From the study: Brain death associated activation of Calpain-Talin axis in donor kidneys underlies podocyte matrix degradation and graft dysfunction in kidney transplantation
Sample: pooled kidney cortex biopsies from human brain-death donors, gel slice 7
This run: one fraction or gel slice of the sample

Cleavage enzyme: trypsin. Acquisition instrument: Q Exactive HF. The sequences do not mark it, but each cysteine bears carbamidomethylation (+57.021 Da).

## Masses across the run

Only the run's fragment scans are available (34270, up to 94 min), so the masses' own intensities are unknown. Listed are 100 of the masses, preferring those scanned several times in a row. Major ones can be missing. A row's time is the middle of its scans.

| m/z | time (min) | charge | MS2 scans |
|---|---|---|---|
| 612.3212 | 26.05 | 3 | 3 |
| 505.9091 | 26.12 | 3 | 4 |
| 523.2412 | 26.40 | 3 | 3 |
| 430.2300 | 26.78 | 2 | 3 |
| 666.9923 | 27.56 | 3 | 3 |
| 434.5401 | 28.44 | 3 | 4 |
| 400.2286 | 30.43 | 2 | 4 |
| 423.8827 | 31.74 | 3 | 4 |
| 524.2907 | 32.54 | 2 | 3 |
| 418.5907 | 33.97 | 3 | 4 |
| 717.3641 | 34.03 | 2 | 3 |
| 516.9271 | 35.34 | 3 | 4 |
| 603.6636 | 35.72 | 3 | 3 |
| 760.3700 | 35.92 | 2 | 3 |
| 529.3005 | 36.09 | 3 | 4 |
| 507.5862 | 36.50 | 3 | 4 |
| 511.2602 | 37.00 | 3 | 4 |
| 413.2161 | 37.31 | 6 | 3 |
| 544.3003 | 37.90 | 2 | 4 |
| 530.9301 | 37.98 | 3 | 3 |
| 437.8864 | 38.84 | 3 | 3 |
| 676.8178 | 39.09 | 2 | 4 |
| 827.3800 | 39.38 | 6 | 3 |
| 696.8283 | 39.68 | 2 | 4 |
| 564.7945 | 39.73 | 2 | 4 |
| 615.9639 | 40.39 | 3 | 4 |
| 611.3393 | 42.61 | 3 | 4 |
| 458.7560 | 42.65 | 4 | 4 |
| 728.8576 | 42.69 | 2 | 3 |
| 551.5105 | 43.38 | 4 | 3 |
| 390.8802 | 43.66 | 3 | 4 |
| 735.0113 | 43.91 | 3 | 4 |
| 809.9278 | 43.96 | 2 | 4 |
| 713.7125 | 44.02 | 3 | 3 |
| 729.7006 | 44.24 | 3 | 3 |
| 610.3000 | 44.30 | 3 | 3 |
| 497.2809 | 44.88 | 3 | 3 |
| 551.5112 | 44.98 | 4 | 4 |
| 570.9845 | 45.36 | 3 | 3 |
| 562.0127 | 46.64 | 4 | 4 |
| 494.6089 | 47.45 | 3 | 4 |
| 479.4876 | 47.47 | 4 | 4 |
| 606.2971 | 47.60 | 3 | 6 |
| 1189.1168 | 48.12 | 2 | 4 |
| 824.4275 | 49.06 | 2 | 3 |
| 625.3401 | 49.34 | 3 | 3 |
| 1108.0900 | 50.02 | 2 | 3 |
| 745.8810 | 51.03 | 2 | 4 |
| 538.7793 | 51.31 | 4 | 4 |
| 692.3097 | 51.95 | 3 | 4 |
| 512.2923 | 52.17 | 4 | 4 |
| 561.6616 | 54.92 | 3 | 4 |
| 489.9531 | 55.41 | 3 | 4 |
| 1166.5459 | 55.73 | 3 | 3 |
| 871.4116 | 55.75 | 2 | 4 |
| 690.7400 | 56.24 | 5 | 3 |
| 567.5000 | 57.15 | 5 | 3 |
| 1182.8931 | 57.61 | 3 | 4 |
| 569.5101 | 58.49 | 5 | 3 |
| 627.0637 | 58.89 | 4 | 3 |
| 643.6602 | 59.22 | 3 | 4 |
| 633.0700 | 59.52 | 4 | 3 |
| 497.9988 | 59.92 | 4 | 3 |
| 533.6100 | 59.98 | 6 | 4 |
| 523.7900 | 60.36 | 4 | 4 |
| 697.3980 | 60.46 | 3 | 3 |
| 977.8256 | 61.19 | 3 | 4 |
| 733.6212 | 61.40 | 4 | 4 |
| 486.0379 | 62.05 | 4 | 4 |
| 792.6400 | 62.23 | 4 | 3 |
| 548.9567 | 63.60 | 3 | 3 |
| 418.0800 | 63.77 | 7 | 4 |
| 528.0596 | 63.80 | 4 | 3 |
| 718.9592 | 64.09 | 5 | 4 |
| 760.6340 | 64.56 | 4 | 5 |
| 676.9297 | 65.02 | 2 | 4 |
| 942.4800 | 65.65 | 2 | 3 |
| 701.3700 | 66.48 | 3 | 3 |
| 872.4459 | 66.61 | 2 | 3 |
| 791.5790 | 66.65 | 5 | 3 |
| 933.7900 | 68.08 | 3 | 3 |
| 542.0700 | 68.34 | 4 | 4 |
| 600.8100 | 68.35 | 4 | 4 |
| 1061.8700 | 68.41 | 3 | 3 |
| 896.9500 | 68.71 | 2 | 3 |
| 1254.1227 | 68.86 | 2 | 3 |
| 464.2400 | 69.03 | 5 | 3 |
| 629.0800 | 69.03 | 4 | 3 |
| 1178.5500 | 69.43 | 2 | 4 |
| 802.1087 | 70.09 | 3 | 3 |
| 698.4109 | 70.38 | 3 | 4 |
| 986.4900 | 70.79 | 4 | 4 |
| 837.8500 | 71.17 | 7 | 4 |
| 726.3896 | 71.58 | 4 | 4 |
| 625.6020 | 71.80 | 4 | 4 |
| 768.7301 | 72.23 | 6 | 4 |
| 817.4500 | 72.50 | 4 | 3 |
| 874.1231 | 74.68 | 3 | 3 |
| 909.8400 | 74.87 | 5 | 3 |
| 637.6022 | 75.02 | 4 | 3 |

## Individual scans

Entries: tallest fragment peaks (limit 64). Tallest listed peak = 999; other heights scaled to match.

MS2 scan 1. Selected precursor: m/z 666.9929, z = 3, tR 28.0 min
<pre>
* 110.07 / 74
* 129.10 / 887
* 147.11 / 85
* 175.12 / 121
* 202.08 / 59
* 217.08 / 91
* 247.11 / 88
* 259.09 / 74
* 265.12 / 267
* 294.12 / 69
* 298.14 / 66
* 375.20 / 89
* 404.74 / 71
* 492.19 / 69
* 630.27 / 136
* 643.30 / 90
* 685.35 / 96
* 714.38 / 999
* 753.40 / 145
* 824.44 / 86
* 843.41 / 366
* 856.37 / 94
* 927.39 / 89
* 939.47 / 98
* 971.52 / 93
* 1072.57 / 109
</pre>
Matched peaks: y1 +R (175.12); y3 +AE (375.20); y6 +PLE (714.38); y7 +E (843.41); y8 +K (971.52); y9 +T (1072.57); y12^2 +PEA (685.35); b6 (630.27); b8 +PE (856.37); b9 +A (927.39); b12^2 +TKE (643.30); internal EE (259.09); internal PEA (298.14)
Sequence: KGGEEEPEATKEPLEAER (confidence 0.90)

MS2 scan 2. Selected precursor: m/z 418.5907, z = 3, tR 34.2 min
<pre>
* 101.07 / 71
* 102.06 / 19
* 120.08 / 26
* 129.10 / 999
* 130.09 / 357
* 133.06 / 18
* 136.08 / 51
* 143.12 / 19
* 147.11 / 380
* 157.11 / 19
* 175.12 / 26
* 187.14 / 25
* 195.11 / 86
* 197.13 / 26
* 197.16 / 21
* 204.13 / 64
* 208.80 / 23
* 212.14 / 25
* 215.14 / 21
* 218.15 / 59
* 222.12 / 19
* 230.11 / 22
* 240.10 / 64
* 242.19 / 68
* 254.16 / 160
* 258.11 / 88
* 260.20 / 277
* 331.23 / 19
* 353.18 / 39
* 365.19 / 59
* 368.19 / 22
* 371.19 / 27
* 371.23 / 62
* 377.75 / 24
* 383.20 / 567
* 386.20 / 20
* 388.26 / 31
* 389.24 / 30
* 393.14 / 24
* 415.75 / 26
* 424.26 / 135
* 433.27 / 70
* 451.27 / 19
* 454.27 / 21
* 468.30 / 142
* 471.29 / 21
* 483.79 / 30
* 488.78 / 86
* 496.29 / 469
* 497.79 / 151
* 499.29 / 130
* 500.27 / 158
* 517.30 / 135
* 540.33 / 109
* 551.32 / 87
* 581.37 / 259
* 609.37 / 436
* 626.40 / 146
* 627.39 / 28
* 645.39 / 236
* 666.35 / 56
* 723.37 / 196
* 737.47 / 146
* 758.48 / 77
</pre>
Matched peaks: y1 +K (147.11); y2 +I (260.20); y3 +E (389.24); y4 +Q (517.30); y5 +K (645.39); y6 +L (758.48); b2 +RP (254.16); b3 +E (383.20); b4 +I (496.29); b5 +L (609.37); b6 +K (737.47); b7^2 +Q (433.27); b8^2 +E (497.79); y1-18 (129.10); y1-17 (130.09); y2-18 (242.19); y3-18 (371.23); y4-18 (499.29); y4-17 (500.27); y9-18^2 (540.33); b3-18 (365.19); b7-18^2 (424.26); b8-18^2 (488.78); a4 (468.30); a5 (581.37); internal QE-28 (230.11); internal QE-18 (240.10); internal QE (258.11); internal KQE-18 (368.19); internal KQE (386.20); imm. Q (101.07); imm. E (102.06)
Sequence: RPEILKQEIK (confidence 0.99)

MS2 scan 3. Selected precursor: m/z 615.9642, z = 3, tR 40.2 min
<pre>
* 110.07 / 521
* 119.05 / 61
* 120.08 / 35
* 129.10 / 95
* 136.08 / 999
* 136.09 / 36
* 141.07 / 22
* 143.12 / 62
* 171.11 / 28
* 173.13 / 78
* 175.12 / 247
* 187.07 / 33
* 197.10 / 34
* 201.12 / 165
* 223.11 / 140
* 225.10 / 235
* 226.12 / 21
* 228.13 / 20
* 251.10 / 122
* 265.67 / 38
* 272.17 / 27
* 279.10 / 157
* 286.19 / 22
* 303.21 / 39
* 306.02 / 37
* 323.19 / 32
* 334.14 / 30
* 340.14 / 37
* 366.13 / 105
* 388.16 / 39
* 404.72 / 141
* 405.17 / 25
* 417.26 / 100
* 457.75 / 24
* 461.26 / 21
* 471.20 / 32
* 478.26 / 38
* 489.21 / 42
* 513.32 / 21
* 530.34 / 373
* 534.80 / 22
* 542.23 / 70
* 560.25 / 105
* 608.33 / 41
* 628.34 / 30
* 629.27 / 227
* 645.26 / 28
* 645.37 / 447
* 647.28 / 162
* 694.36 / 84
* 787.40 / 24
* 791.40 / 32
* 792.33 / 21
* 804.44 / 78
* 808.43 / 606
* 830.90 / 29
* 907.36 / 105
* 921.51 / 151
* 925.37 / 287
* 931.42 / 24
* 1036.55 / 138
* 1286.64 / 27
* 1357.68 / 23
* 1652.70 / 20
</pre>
Matched peaks: y1 +R (175.12); y2 +K (303.21); y3 +N (417.26); y4 +L (530.34); y4^2 (265.67); y5 +D (645.37); y5^2 (323.19); y6 +Y (808.43); y6^2 (404.72); y7 +I (921.51); y7^2 (461.26); y8 +D (1036.55); y10 +SY (1286.64); y11 +A (1357.68); b2 +HS (225.10); b3 +Y (388.16); b4 +T (489.21); b5 +A (560.25); b6 +S (647.28); b8 +YD (925.37); y2-17 (286.19); y4-17 (513.32); y5-17 (628.34); y6-17 (791.40); b4-18 (471.20); b5-18 (542.23); b6-18 (629.27); b7-18 (792.33); b8-18 (907.36); a2 (197.10); internal SY-28 (223.11); internal LN (228.13); internal SY (251.10); internal YD (279.10); internal SYD (366.13); imm. H (110.07); imm. Y (136.08)
Sequence: HSYTASYDIYDLNKR (confidence 0.99)

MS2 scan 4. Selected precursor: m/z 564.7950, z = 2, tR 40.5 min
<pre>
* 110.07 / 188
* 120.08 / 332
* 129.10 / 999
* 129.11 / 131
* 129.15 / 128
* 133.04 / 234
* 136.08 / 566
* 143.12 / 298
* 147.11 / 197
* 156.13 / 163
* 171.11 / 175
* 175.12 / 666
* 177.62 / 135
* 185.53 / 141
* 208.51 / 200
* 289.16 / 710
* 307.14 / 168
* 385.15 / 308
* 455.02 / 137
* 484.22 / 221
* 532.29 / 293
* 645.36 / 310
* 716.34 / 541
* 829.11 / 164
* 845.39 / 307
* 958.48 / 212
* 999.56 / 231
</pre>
Matched peaks: y1 +R (175.12); y2 +N (289.16); y4 +KD (532.29); y5 +I (645.36); b3 +[Gln->pyro-Glu]-QLC (385.15); b4 +V (484.22); imm. R (129.11); imm. C(cam) (133.04)
Sequence: [Gln->pyro-Glu]-QLCVIKDNR (confidence 0.90)

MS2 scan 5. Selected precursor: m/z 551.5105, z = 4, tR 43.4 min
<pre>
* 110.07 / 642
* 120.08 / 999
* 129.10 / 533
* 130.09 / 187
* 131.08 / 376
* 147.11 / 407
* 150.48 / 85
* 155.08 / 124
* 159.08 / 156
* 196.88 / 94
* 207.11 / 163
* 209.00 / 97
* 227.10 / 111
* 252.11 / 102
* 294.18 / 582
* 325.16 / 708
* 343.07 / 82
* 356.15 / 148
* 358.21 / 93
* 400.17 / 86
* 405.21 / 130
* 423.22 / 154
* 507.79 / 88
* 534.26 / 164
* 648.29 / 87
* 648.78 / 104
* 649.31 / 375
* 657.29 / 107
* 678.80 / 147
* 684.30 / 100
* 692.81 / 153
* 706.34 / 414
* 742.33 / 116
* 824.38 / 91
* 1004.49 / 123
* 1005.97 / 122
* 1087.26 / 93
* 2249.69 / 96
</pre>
Matched peaks: y1 +K (147.11); y2 +F (294.18); y3 +E (423.22); y5 +PE (649.31); y5^2 (325.16); y6 +G (706.34); y10 (1004.49); b2 +AS (159.08); b12^2 (657.29); b13^2 +A (692.81); y1-18 (129.10); y1-17 (130.09); y3-18 (405.21); y4-18 (534.26); b12-18^2 (648.29); b13-17^2 (684.30); a2 (131.08); internal GP (155.08); internal PE (227.10); internal NH (252.11); internal PEE (356.15); imm. H (110.07); imm. F (120.08); b12-18^2 13C (648.78)
Sequence: ASFNHFDKDHGGALGPEEFK (confidence 0.90)

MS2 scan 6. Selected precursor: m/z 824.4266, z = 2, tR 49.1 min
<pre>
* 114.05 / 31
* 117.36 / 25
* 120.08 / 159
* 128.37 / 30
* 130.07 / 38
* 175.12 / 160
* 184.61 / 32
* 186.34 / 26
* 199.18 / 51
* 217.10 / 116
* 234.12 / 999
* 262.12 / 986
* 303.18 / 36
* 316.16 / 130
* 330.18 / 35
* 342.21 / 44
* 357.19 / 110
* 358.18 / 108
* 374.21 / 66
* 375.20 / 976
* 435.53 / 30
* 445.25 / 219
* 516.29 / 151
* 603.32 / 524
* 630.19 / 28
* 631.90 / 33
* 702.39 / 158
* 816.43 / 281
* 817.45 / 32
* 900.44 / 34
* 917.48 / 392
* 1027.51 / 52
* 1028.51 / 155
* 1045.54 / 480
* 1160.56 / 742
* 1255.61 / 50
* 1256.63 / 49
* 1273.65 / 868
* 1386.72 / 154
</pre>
Matched peaks: y1 +R (175.12); y2 +Q (303.18); y3 +A (374.21); y4 +A (445.25); y5 +A (516.29); y7 +VS (702.39); y8 +N (816.43); y9 +T (917.48); y11 +DQ (1160.56); y12 +L (1273.65); b2 +NF (262.12); b3 +I (375.20); b5 +LD (603.32); b9 (1045.54); b3-18 (357.19); b3-17 (358.18); b9-17 (1028.51); b12-18 (1256.63); a2 (234.12); imm. F (120.08)
Sequence: NFILDQTNVSAAAQR (confidence 0.99)

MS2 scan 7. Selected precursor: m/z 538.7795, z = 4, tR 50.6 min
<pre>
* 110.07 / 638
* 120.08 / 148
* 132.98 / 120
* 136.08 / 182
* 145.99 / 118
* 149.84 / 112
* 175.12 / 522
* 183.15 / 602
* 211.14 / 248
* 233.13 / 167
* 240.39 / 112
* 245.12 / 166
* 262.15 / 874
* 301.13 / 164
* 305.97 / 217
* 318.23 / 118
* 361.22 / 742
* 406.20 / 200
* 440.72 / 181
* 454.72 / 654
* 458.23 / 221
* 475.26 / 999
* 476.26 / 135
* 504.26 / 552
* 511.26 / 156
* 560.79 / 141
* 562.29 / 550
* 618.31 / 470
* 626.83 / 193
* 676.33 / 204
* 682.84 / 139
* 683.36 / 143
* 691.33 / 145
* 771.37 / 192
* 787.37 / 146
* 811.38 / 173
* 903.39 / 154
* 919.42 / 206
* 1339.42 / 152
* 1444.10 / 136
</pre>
Matched peaks: y1 +R (175.12); y2 +S (262.15); y3 +V (361.22); y4 +N (475.26); y5 +S (562.29); y6 +N (676.33); y8 +DQ (919.42); b2 +IP (211.14); b6 (771.37); b8^2 +IH (511.26); y2-17 (245.12); y4-17 (458.23); y7-17 (787.37); y12-17^2 (682.84); a2 (183.15); internal YH (301.13); imm. H (110.07); imm. Y (136.08)
Sequence: IPPYHYIHVLDQNSNVSR (confidence 0.99)

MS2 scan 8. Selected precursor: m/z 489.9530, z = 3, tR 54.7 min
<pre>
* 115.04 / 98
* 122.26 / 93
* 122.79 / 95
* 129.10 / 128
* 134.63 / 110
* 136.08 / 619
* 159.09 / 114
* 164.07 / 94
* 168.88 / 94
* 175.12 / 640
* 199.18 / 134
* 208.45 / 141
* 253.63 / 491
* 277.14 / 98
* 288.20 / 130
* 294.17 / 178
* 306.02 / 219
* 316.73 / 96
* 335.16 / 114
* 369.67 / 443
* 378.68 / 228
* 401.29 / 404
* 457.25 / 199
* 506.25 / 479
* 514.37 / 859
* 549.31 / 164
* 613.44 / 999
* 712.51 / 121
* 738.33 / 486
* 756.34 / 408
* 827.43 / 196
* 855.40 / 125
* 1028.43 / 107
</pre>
Matched peaks: y1 +R (175.12); y2 +L (288.20); y3 +L (401.29); y4 +L (514.37); y5 +V (613.44); y6 +V (712.51); b2 +RH (294.17); b4 +PD (506.25); b4^2 (253.63); b5^2 +Y (335.16); b6 +S (756.34); b6^2 (378.68); b2-17 (277.14); b6-18 (738.33); b6-18^2 (369.67); imm. Y (136.08)
Sequence: RHPDYSVVLLLR (confidence 0.99)

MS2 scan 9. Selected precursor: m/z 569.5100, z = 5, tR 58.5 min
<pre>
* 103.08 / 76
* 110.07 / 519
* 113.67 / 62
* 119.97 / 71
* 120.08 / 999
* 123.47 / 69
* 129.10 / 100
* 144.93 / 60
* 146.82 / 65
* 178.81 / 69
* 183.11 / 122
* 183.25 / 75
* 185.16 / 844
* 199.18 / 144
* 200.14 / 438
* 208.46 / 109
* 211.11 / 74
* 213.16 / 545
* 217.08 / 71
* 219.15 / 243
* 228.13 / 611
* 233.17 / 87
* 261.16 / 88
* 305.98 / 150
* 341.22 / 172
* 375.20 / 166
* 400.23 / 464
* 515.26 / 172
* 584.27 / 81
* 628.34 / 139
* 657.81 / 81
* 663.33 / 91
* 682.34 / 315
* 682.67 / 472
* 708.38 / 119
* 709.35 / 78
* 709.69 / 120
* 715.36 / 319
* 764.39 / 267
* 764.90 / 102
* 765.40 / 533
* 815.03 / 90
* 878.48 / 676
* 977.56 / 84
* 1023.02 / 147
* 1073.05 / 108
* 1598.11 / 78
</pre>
Matched peaks: y3 +QPR (400.23); y4 +D (515.26); y5 +I (628.34); y6 +H (765.40); y7 +I (878.48); y8 +V (977.56); y13^2 (764.90); y17^3 (663.33); y18^2 +G (1023.02); y18^3 (682.34); y19^3 +V (715.36); y20^3 +F (764.39); b2 +VL (213.16); a2 (185.16); internal IN-28 (200.14); internal TD (217.08); internal IN (228.13); internal LF-28 (233.17); internal LF (261.16); internal LIN (341.22); internal NLF (375.20); imm. H (110.07); imm. F (120.08); y18^3 13C (682.67)
Sequence: VLINLFVGTDDKNSVNHVIHIDQPR (confidence 0.99)

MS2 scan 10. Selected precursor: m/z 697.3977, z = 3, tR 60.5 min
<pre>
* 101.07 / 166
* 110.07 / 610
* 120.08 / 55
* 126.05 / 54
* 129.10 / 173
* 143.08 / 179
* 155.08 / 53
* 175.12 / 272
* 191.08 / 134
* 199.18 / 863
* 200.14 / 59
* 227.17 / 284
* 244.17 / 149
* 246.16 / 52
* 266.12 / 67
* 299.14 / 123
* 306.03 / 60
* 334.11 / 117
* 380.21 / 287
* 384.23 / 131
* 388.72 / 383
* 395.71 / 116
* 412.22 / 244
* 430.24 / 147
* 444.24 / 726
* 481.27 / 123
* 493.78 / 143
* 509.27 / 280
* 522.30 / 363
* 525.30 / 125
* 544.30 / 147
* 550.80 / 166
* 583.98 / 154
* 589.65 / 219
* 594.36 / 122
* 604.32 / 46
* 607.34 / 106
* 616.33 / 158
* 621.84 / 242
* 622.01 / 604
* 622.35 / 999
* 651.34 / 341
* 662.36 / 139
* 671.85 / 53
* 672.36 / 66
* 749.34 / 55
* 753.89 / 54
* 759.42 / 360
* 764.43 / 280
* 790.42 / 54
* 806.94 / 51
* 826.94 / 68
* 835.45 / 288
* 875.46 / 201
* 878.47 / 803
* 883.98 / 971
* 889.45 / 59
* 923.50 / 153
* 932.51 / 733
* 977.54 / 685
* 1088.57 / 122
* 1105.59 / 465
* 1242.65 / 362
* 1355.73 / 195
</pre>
Matched peaks: y1 +R (175.12); y2 +A (246.16); y4 +YL (522.30); y5 +E (651.34); y6 +L (764.43); y7 +N (878.47); y8 +V (977.54); y9 +Q (1105.59); y10 +H (1242.65); y10^2 (621.84); y11 +I (1355.73); y14^2 +SGI (806.94); y15^2 +G (835.45); y16^2 +P (883.98); y16^3 (589.65); y17^2 +P (932.51); y17^3 (622.01); b2 +II (227.17); b7 (622.35); y9-17 (1088.57); y9-18^2 (544.30); y15-17^2 (826.94); y16-17^2 (875.46); y17-18^2 (923.50); a2 (199.18); a7 (594.36); internal PG (155.08); internal HQ (266.12); internal PGSG (299.14); internal PGSGI (412.22); internal PPGSGI (509.27); internal PGSGII (525.30); imm. Q (101.07); imm. H (110.07)
Sequence: IIPPGSGIIHQVNLEYLAR (confidence 0.99)

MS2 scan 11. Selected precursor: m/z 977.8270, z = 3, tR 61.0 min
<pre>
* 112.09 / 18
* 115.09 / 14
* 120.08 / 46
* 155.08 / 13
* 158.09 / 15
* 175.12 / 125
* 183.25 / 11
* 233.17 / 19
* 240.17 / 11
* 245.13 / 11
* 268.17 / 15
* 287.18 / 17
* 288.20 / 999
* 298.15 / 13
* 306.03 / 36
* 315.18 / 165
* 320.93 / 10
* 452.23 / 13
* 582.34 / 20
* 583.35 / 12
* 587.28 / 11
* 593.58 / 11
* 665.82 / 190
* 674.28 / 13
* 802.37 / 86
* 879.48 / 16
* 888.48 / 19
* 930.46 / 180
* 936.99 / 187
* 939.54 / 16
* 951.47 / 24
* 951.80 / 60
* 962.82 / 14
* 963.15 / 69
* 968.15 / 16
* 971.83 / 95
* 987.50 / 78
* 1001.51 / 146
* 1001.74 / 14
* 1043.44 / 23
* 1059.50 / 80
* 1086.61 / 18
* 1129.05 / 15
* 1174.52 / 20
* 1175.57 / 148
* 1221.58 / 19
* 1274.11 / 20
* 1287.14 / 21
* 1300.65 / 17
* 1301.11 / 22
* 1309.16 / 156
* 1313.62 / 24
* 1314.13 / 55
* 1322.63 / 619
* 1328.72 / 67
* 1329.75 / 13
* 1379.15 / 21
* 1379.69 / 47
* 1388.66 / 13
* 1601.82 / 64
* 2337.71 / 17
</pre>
Matched peaks: y1 +R (175.12); y2 +L (288.20); y9 (930.46); y10 +E (1059.50); y11 +D (1174.52); y12^2 +R (665.82); y15^2 +ASD (802.37); y21^2 (1175.57); y24^2 +PGI (1309.16); b3 +GTR (315.18); b3^2 (158.09); b6 +PGI (582.34); b9 +PFL (939.54); b10 +F (1086.61); b12 +LE (1328.72); b15 +ASD (1601.82); b16^2 +R (879.48); b17^2 +D (936.99); b18^2 +E (1001.51); b21^2 +PGT (1129.05); b23^2 +AN (1221.58); b25^2 +SD (1322.63); y5-17 (587.28); y12-17 (1313.62); y24-17^2 (1300.65); b3-17 (298.15); b5-17 (452.23); b25-17^2 (1314.13); a3 (287.18); parent-18^3 (971.83); internal PG (155.08); internal PF (245.13); internal PGI (268.17); imm. R-17 (112.09); imm. F (120.08)
Sequence: GTRPGIPFLFLEASDRDEPGTANSDLR (confidence 0.99)

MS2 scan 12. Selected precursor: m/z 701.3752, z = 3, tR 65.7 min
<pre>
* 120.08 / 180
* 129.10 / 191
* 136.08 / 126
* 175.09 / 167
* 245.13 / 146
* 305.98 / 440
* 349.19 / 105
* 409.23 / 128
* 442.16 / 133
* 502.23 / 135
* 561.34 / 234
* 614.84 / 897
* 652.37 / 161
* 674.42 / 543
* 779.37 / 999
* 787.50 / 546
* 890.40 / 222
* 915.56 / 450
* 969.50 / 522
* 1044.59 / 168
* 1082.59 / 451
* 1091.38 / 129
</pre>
Matched peaks: y3 +AMK (349.19); y7 (779.37); b7 (652.37); b10 +PYG (969.50); b11 +L (1082.59); y1-18 (129.10); y8-17 (890.40); imm. F (120.08); imm. Y (136.08)
Sequence: KGPNVVGPYGLLQPFADAMK (confidence 0.90)

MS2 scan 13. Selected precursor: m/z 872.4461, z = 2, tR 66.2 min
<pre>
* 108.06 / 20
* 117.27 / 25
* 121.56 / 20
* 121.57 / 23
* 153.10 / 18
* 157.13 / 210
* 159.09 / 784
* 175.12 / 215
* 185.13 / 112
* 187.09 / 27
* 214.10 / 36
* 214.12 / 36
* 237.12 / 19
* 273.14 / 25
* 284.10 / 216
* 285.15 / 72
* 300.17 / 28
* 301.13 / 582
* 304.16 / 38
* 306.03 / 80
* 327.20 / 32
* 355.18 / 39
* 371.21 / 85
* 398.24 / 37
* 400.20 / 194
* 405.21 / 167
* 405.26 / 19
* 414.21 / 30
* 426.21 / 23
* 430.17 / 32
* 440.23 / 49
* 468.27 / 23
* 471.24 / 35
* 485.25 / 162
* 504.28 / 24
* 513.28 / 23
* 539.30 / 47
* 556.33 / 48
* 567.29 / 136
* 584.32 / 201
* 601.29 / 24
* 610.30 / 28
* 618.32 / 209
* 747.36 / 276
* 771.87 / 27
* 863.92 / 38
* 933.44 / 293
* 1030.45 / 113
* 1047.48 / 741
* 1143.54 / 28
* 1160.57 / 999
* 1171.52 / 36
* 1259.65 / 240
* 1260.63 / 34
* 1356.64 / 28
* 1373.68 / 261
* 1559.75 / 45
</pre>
Matched peaks: y1 +R (175.12); y2 +E (304.16); y3 +T (405.21); y4 +V (504.28); y5 +N (618.32); y6 +E (747.36); y7 +W (933.44); y8 +N (1047.48); y9 +I (1160.57); y10 +V (1259.65); y11 +N (1373.68); b2 +AI (185.13); b3 +W (371.21); b4 +N (485.25); b5 +V (584.32); y9-17 (1143.54); y12-17^2 (771.87); b5-17 (567.29); a2 (157.13); a5 (556.33); parent-17^2 (863.92); internal NV (214.12); internal WN-28 (273.14); internal IW (300.17); internal WN (301.13); internal NVI (327.20); internal WNV (400.20); internal IWN (414.21); internal NWE (430.17); internal IWNV (513.28); imm. W (159.09)
Sequence: AIWNVINWENVTER (confidence 0.99)

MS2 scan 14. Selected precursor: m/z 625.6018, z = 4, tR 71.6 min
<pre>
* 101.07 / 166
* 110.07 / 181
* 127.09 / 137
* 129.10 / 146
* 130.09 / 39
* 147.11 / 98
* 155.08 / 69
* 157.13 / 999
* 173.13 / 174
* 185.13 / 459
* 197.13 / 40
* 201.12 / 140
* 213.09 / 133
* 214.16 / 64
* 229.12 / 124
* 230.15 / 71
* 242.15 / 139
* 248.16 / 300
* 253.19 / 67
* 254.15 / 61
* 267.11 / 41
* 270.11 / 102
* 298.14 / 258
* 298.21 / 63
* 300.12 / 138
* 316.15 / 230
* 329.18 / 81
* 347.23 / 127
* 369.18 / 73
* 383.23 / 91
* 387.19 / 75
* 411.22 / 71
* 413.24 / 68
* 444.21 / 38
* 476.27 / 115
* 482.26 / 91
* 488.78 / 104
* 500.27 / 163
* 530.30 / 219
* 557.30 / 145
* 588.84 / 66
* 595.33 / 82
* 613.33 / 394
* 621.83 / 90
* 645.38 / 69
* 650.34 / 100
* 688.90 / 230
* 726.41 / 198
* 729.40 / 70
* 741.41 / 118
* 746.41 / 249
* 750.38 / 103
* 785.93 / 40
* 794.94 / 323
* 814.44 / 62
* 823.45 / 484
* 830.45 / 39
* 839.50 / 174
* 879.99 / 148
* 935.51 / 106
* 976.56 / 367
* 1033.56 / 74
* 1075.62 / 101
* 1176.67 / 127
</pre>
Matched peaks: y1 +K (147.11); y2 +T (248.16); y3 +V (347.23); y4 +E (476.27); y5 +H (613.33); y6 +I (726.41); y7 +L (839.50); y8 +H (976.56); y8^2 (488.78); y9 +V (1075.62); y10 +T (1176.67); y10^2 (588.84); y11^2 +L (645.38); y12^2 +S (688.90); y13^2 +D (746.41); y14^2 +P (794.94); y14^3 (530.30); y15^2 +G (823.45); y16^2 +L (879.99); b2 +AL (185.13); b3 +L (298.21); b4 +D (413.24); b5 +S (500.27); b7 +LQ (741.41); y1-18 (129.10); y1-17 (130.09); y2-18 (230.15); y5-18 (595.33); y14-18^2 (785.93); y15-18^2 (814.44); b5-18 (482.26); a2 (157.13); internal GP-28 (127.09); internal GP (155.08); internal SL-28 (173.13); internal SL (201.12); internal PD (213.09); internal LQ-28 (214.16); internal LD (229.12); internal LQ (242.15); internal HE (267.11); internal GPD (270.11); internal LDS-18 (298.14); internal PDS (300.12); internal LDS (316.15); internal SLQ (329.18); internal DSLQ (444.21); imm. Q (101.07); imm. H (110.07)
Sequence: ALLDSLQLGPDSLTVHLIHEVTK (confidence 0.99)

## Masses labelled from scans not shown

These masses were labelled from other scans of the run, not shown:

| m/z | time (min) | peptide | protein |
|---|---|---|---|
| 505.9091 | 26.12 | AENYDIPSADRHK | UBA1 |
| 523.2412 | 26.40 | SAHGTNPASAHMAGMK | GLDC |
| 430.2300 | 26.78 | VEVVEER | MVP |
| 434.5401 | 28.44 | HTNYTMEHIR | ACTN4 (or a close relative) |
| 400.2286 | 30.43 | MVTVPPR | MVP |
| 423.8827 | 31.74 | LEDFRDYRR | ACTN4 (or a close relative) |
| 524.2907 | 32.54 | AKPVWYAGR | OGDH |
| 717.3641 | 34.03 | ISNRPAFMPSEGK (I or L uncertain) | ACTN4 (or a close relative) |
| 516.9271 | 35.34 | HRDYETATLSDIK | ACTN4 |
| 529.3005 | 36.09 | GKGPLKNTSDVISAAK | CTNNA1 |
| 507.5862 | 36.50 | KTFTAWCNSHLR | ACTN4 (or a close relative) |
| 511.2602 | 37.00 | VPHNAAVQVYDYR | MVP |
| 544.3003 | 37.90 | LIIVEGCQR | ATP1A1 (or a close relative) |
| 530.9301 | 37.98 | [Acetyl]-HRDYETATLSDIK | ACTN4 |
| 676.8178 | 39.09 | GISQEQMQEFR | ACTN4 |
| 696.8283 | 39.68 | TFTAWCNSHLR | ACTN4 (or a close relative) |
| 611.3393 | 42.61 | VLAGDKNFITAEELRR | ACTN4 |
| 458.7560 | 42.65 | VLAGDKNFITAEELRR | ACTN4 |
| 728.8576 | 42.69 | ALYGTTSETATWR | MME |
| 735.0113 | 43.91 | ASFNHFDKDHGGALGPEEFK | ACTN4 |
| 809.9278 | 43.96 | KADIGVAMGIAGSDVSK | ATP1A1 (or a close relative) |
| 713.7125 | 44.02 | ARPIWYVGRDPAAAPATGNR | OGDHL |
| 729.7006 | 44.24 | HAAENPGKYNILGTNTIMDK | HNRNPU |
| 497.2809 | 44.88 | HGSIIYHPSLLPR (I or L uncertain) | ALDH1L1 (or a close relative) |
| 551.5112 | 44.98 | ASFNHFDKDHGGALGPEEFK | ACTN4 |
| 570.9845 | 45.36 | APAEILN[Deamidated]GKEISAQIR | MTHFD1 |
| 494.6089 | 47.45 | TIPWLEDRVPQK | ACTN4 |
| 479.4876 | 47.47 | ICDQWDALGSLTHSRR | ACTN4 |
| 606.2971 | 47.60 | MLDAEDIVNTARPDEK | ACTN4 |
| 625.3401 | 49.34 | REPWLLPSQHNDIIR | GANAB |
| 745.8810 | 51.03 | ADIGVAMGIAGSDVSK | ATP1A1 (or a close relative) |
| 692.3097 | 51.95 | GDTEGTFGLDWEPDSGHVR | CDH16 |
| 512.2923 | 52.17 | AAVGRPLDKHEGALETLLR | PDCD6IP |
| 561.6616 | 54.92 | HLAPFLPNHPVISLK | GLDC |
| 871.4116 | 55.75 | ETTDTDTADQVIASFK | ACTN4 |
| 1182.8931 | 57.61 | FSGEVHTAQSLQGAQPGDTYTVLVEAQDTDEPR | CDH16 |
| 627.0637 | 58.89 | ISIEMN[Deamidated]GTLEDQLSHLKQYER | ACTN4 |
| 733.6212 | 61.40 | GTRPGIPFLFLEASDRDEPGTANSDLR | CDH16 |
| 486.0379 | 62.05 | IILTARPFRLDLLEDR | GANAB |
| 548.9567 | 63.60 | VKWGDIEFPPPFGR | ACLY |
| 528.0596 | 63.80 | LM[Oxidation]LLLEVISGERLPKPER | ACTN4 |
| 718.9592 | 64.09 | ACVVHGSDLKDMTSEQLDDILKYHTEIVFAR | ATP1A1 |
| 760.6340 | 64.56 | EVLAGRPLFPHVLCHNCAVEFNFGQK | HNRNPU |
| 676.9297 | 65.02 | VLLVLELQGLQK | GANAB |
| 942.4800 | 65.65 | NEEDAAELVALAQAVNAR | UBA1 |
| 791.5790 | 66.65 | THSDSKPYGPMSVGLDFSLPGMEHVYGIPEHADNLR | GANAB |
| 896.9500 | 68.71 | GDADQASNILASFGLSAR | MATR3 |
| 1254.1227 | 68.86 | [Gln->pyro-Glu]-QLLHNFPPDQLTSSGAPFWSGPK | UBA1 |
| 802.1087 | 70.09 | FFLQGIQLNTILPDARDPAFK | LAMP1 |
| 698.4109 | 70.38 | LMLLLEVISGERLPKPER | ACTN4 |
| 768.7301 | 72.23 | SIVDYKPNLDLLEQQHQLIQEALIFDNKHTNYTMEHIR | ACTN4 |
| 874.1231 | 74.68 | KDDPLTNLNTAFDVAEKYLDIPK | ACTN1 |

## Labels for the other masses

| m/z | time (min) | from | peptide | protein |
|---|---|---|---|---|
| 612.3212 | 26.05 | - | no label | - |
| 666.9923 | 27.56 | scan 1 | KGGEEEPEATKEPLEAER | PALM3 |
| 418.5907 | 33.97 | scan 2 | RPEILKQEIK | AP2B1 |
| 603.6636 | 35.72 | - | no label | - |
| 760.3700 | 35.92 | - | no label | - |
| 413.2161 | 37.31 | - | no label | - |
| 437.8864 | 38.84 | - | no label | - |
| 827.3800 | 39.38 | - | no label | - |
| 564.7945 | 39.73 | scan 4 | [Gln->pyro-Glu]-QLCVIKDNR | AFAP1L2 |
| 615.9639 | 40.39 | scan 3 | HSYTASYDIYDLNKR | DPP4 |
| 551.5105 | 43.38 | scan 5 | ASFNHFDKDHGGALGPEEFK | ACTN4 |
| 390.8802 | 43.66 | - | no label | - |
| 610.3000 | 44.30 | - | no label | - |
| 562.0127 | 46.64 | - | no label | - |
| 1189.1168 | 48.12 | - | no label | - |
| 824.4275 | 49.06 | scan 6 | NFILDQTNVSAAAQR | HNRNPU |
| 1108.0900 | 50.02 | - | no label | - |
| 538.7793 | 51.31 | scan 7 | IPPYHYIHVLDQNSNVSR | MVP |
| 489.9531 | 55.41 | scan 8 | RHPDYSVVLLLR | ALB |
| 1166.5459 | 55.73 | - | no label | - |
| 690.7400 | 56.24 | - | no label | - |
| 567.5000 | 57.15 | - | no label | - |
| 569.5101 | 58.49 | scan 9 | VLINLFVGTDDKNSVNHVIHIDQPR | MME |
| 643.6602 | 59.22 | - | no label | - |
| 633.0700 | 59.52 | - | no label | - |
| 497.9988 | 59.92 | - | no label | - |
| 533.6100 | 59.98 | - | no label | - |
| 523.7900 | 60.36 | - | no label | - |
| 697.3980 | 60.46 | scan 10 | IIPPGSGIIHQVNLEYLAR | ACO1 |
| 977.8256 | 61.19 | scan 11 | GTRPGIPFLFLEASDRDEPGTANSDLR | CDH16 |
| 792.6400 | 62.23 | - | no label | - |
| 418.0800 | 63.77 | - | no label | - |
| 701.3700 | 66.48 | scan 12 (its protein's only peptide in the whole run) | KGPNVVGPYGLLQPFADAMK | MT-ND1 (rests on one peptide) |
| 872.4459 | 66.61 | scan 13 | AIWNVINWENVTER | SOD2 |
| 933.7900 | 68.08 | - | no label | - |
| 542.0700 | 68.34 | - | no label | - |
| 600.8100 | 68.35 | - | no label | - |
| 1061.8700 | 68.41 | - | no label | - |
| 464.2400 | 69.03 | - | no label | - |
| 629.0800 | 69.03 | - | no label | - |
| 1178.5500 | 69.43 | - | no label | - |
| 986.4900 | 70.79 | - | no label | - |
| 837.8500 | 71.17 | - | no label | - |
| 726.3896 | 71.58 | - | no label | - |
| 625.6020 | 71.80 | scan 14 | ALLDSLQLGPDSLTVHLIHEVTK | GANAB |
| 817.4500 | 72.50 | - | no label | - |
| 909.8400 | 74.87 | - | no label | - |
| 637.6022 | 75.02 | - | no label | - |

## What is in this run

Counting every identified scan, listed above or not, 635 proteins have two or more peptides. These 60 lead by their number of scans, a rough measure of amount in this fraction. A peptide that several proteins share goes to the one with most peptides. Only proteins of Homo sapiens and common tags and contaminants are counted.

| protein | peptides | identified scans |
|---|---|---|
| Alpha-actinin-4 (ACTN4, O43707) | 107 | 421 |
| Sodium/potassium-transporting ATPase subunit alpha-1 (ATP1A1, P05023) | 70 | 168 |
| Major vault protein (MVP, Q14764) | 65 | 158 |
| 2-oxoglutarate dehydrogenase complex component E1 (OGDH, Q02218) | 75 | 152 |
| Ubiquitin-like modifier-activating enzyme 1 (UBA1, P22314) | 64 | 133 |
| Neutral alpha-glucosidase AB (GANAB, Q14697) | 54 | 132 |
| Endoplasmin (HSP90B1, P14625) | 60 | 127 |
| Heterogeneous nuclear ribonucleoprotein U (HNRNPU, Q00839) | 60 | 119 |
| C-1-tetrahydrofolate synthase, cytoplasmic (MTHFD1, P11586) | 62 | 111 |
| Cadherin-16 (CDH16, O75309) | 34 | 110 |
| Complement C3 (C3, P01024) | 70 | 95 |
| Alpha-actinin-1 (ACTN1, P12814) | 45 | 89 |
| Heat shock 70 kDa protein 4 (HSPA4, P34932) | 68 | 88 |
| Lon protease homolog, mitochondrial (LONP1, P36776) | 54 | 85 |
| Catenin alpha-1 (CTNNA1, P35221) | 53 | 78 |
| Unconventional myosin-Ic (MYO1C, O00159) | 60 | 77 |
| AP-2 complex subunit beta (AP2B1, P63010) | 51 | 76 |
| Staphylococcal nuclease domain-containing protein 1 (SND1, Q7KZF4) | 54 | 74 |
| Isoleucine--tRNA ligase, mitochondrial (IARS2, Q9NSE4) | 48 | 74 |
| 2-oxoglutarate dehydrogenase-like, mitochondrial (OGDHL, Q9ULD0) | 44 | 72 |
| Hexokinase-1 (HK1, P19367) | 51 | 71 |
| Programmed cell death 6-interacting protein (PDCD6IP, Q8WUM4) | 50 | 69 |
| Cytosolic 10-formyltetrahydrofolate dehydrogenase (ALDH1L1, O75891) | 49 | 65 |
| ATP-citrate synthase (ACLY, P53396) | 46 | 63 |
| Coatomer subunit beta (COPB1, P53618) | 46 | 63 |
| Neprilysin (MME, P08473) | 40 | 62 |
| Matrin-3 (MATR3, P43243) | 37 | 61 |
| NAD(P) transhydrogenase, mitochondrial (NNT, Q13423) | 46 | 60 |
| Puromycin-sensitive aminopeptidase (NPEPPS, P55786) | 45 | 59 |
| Glycine dehydrogenase (decarboxylating), mitochondrial (GLDC, P23378) | 38 | 59 |
| Clathrin heavy chain 1 (CLTC, Q00610) | 51 | 57 |
| Catenin delta-1 (CTNND1, O60716) | 44 | 57 |
| Alanine--tRNA ligase, cytoplasmic (AARS1, P49588) | 43 | 56 |
| AP-2 complex subunit alpha-2 (AP2A2, O94973) | 39 | 54 |
| Dynamin-2 (DNM2, P50570) | 38 | 54 |
| Heterogeneous nuclear ribonucleoprotein U-like protein 2 (HNRNPUL2, Q1KMD3) | 39 | 53 |
| Dipeptidyl peptidase 4 (DPP4, P27487) | 35 | 53 |
| Kinesin-1 heavy chain (KIF5B, P33176) | 39 | 49 |
| 26S proteasome non-ATPase regulatory subunit 1 (PSMD1, Q99460) | 31 | 48 |
| Cytoplasmic aconitate hydratase (ACO1, P21399) | 36 | 47 |
| Transcription intermediary factor 1-beta (TRIM28, Q13263) | 32 | 43 |
| Nucleolin (NCL, P19338) | 36 | 42 |
| DNA damage-binding protein 1 (DDB1, Q16531) | 33 | 42 |
| Angiotensin-converting enzyme 2 (ACE2, Q9BYF1) | 29 | 42 |
| Exportin-2 (CSE1L, P55060) | 37 | 41 |
| AP-1 complex subunit beta-1 (AP1B1, Q10567) | 32 | 41 |
| Albumin (ALB, P02768) | 30 | 41 |
| Eukaryotic translation initiation factor 3 subunit C (EIF3C, Q99613) | 32 | 39 |
| Importin-5 (IPO5, O00410) | 33 | 38 |
| Alpha-aminoadipic semialdehyde synthase, mitochondrial (AASS, Q9UDR5) | 31 | 38 |
| Ubiquitin carboxyl-terminal hydrolase 5 (USP5, P45974) | 29 | 36 |
| Alpha-adducin (ADD1, P35611) | 26 | 36 |
| Hexokinase HKDC1 (HKDC1, Q2TB90) | 33 | 35 |
| General vesicular transport factor p115 (USO1, O60763) | 29 | 35 |
| Presequence protease, mitochondrial (PITRM1, Q5JRX3) | 26 | 35 |
| Collagen alpha-3(VI) chain (COL6A3, P12111) | 31 | 34 |
| Exportin-7 (XPO7, Q9UIA9) | 30 | 34 |
| Eukaryotic translation initiation factor 3 subunit B (EIF3B, P55884) | 29 | 34 |
| Elongation factor 2 (EEF2, P13639) | 28 | 34 |
| Exportin-1 (XPO1, O14980) | 27 | 34 |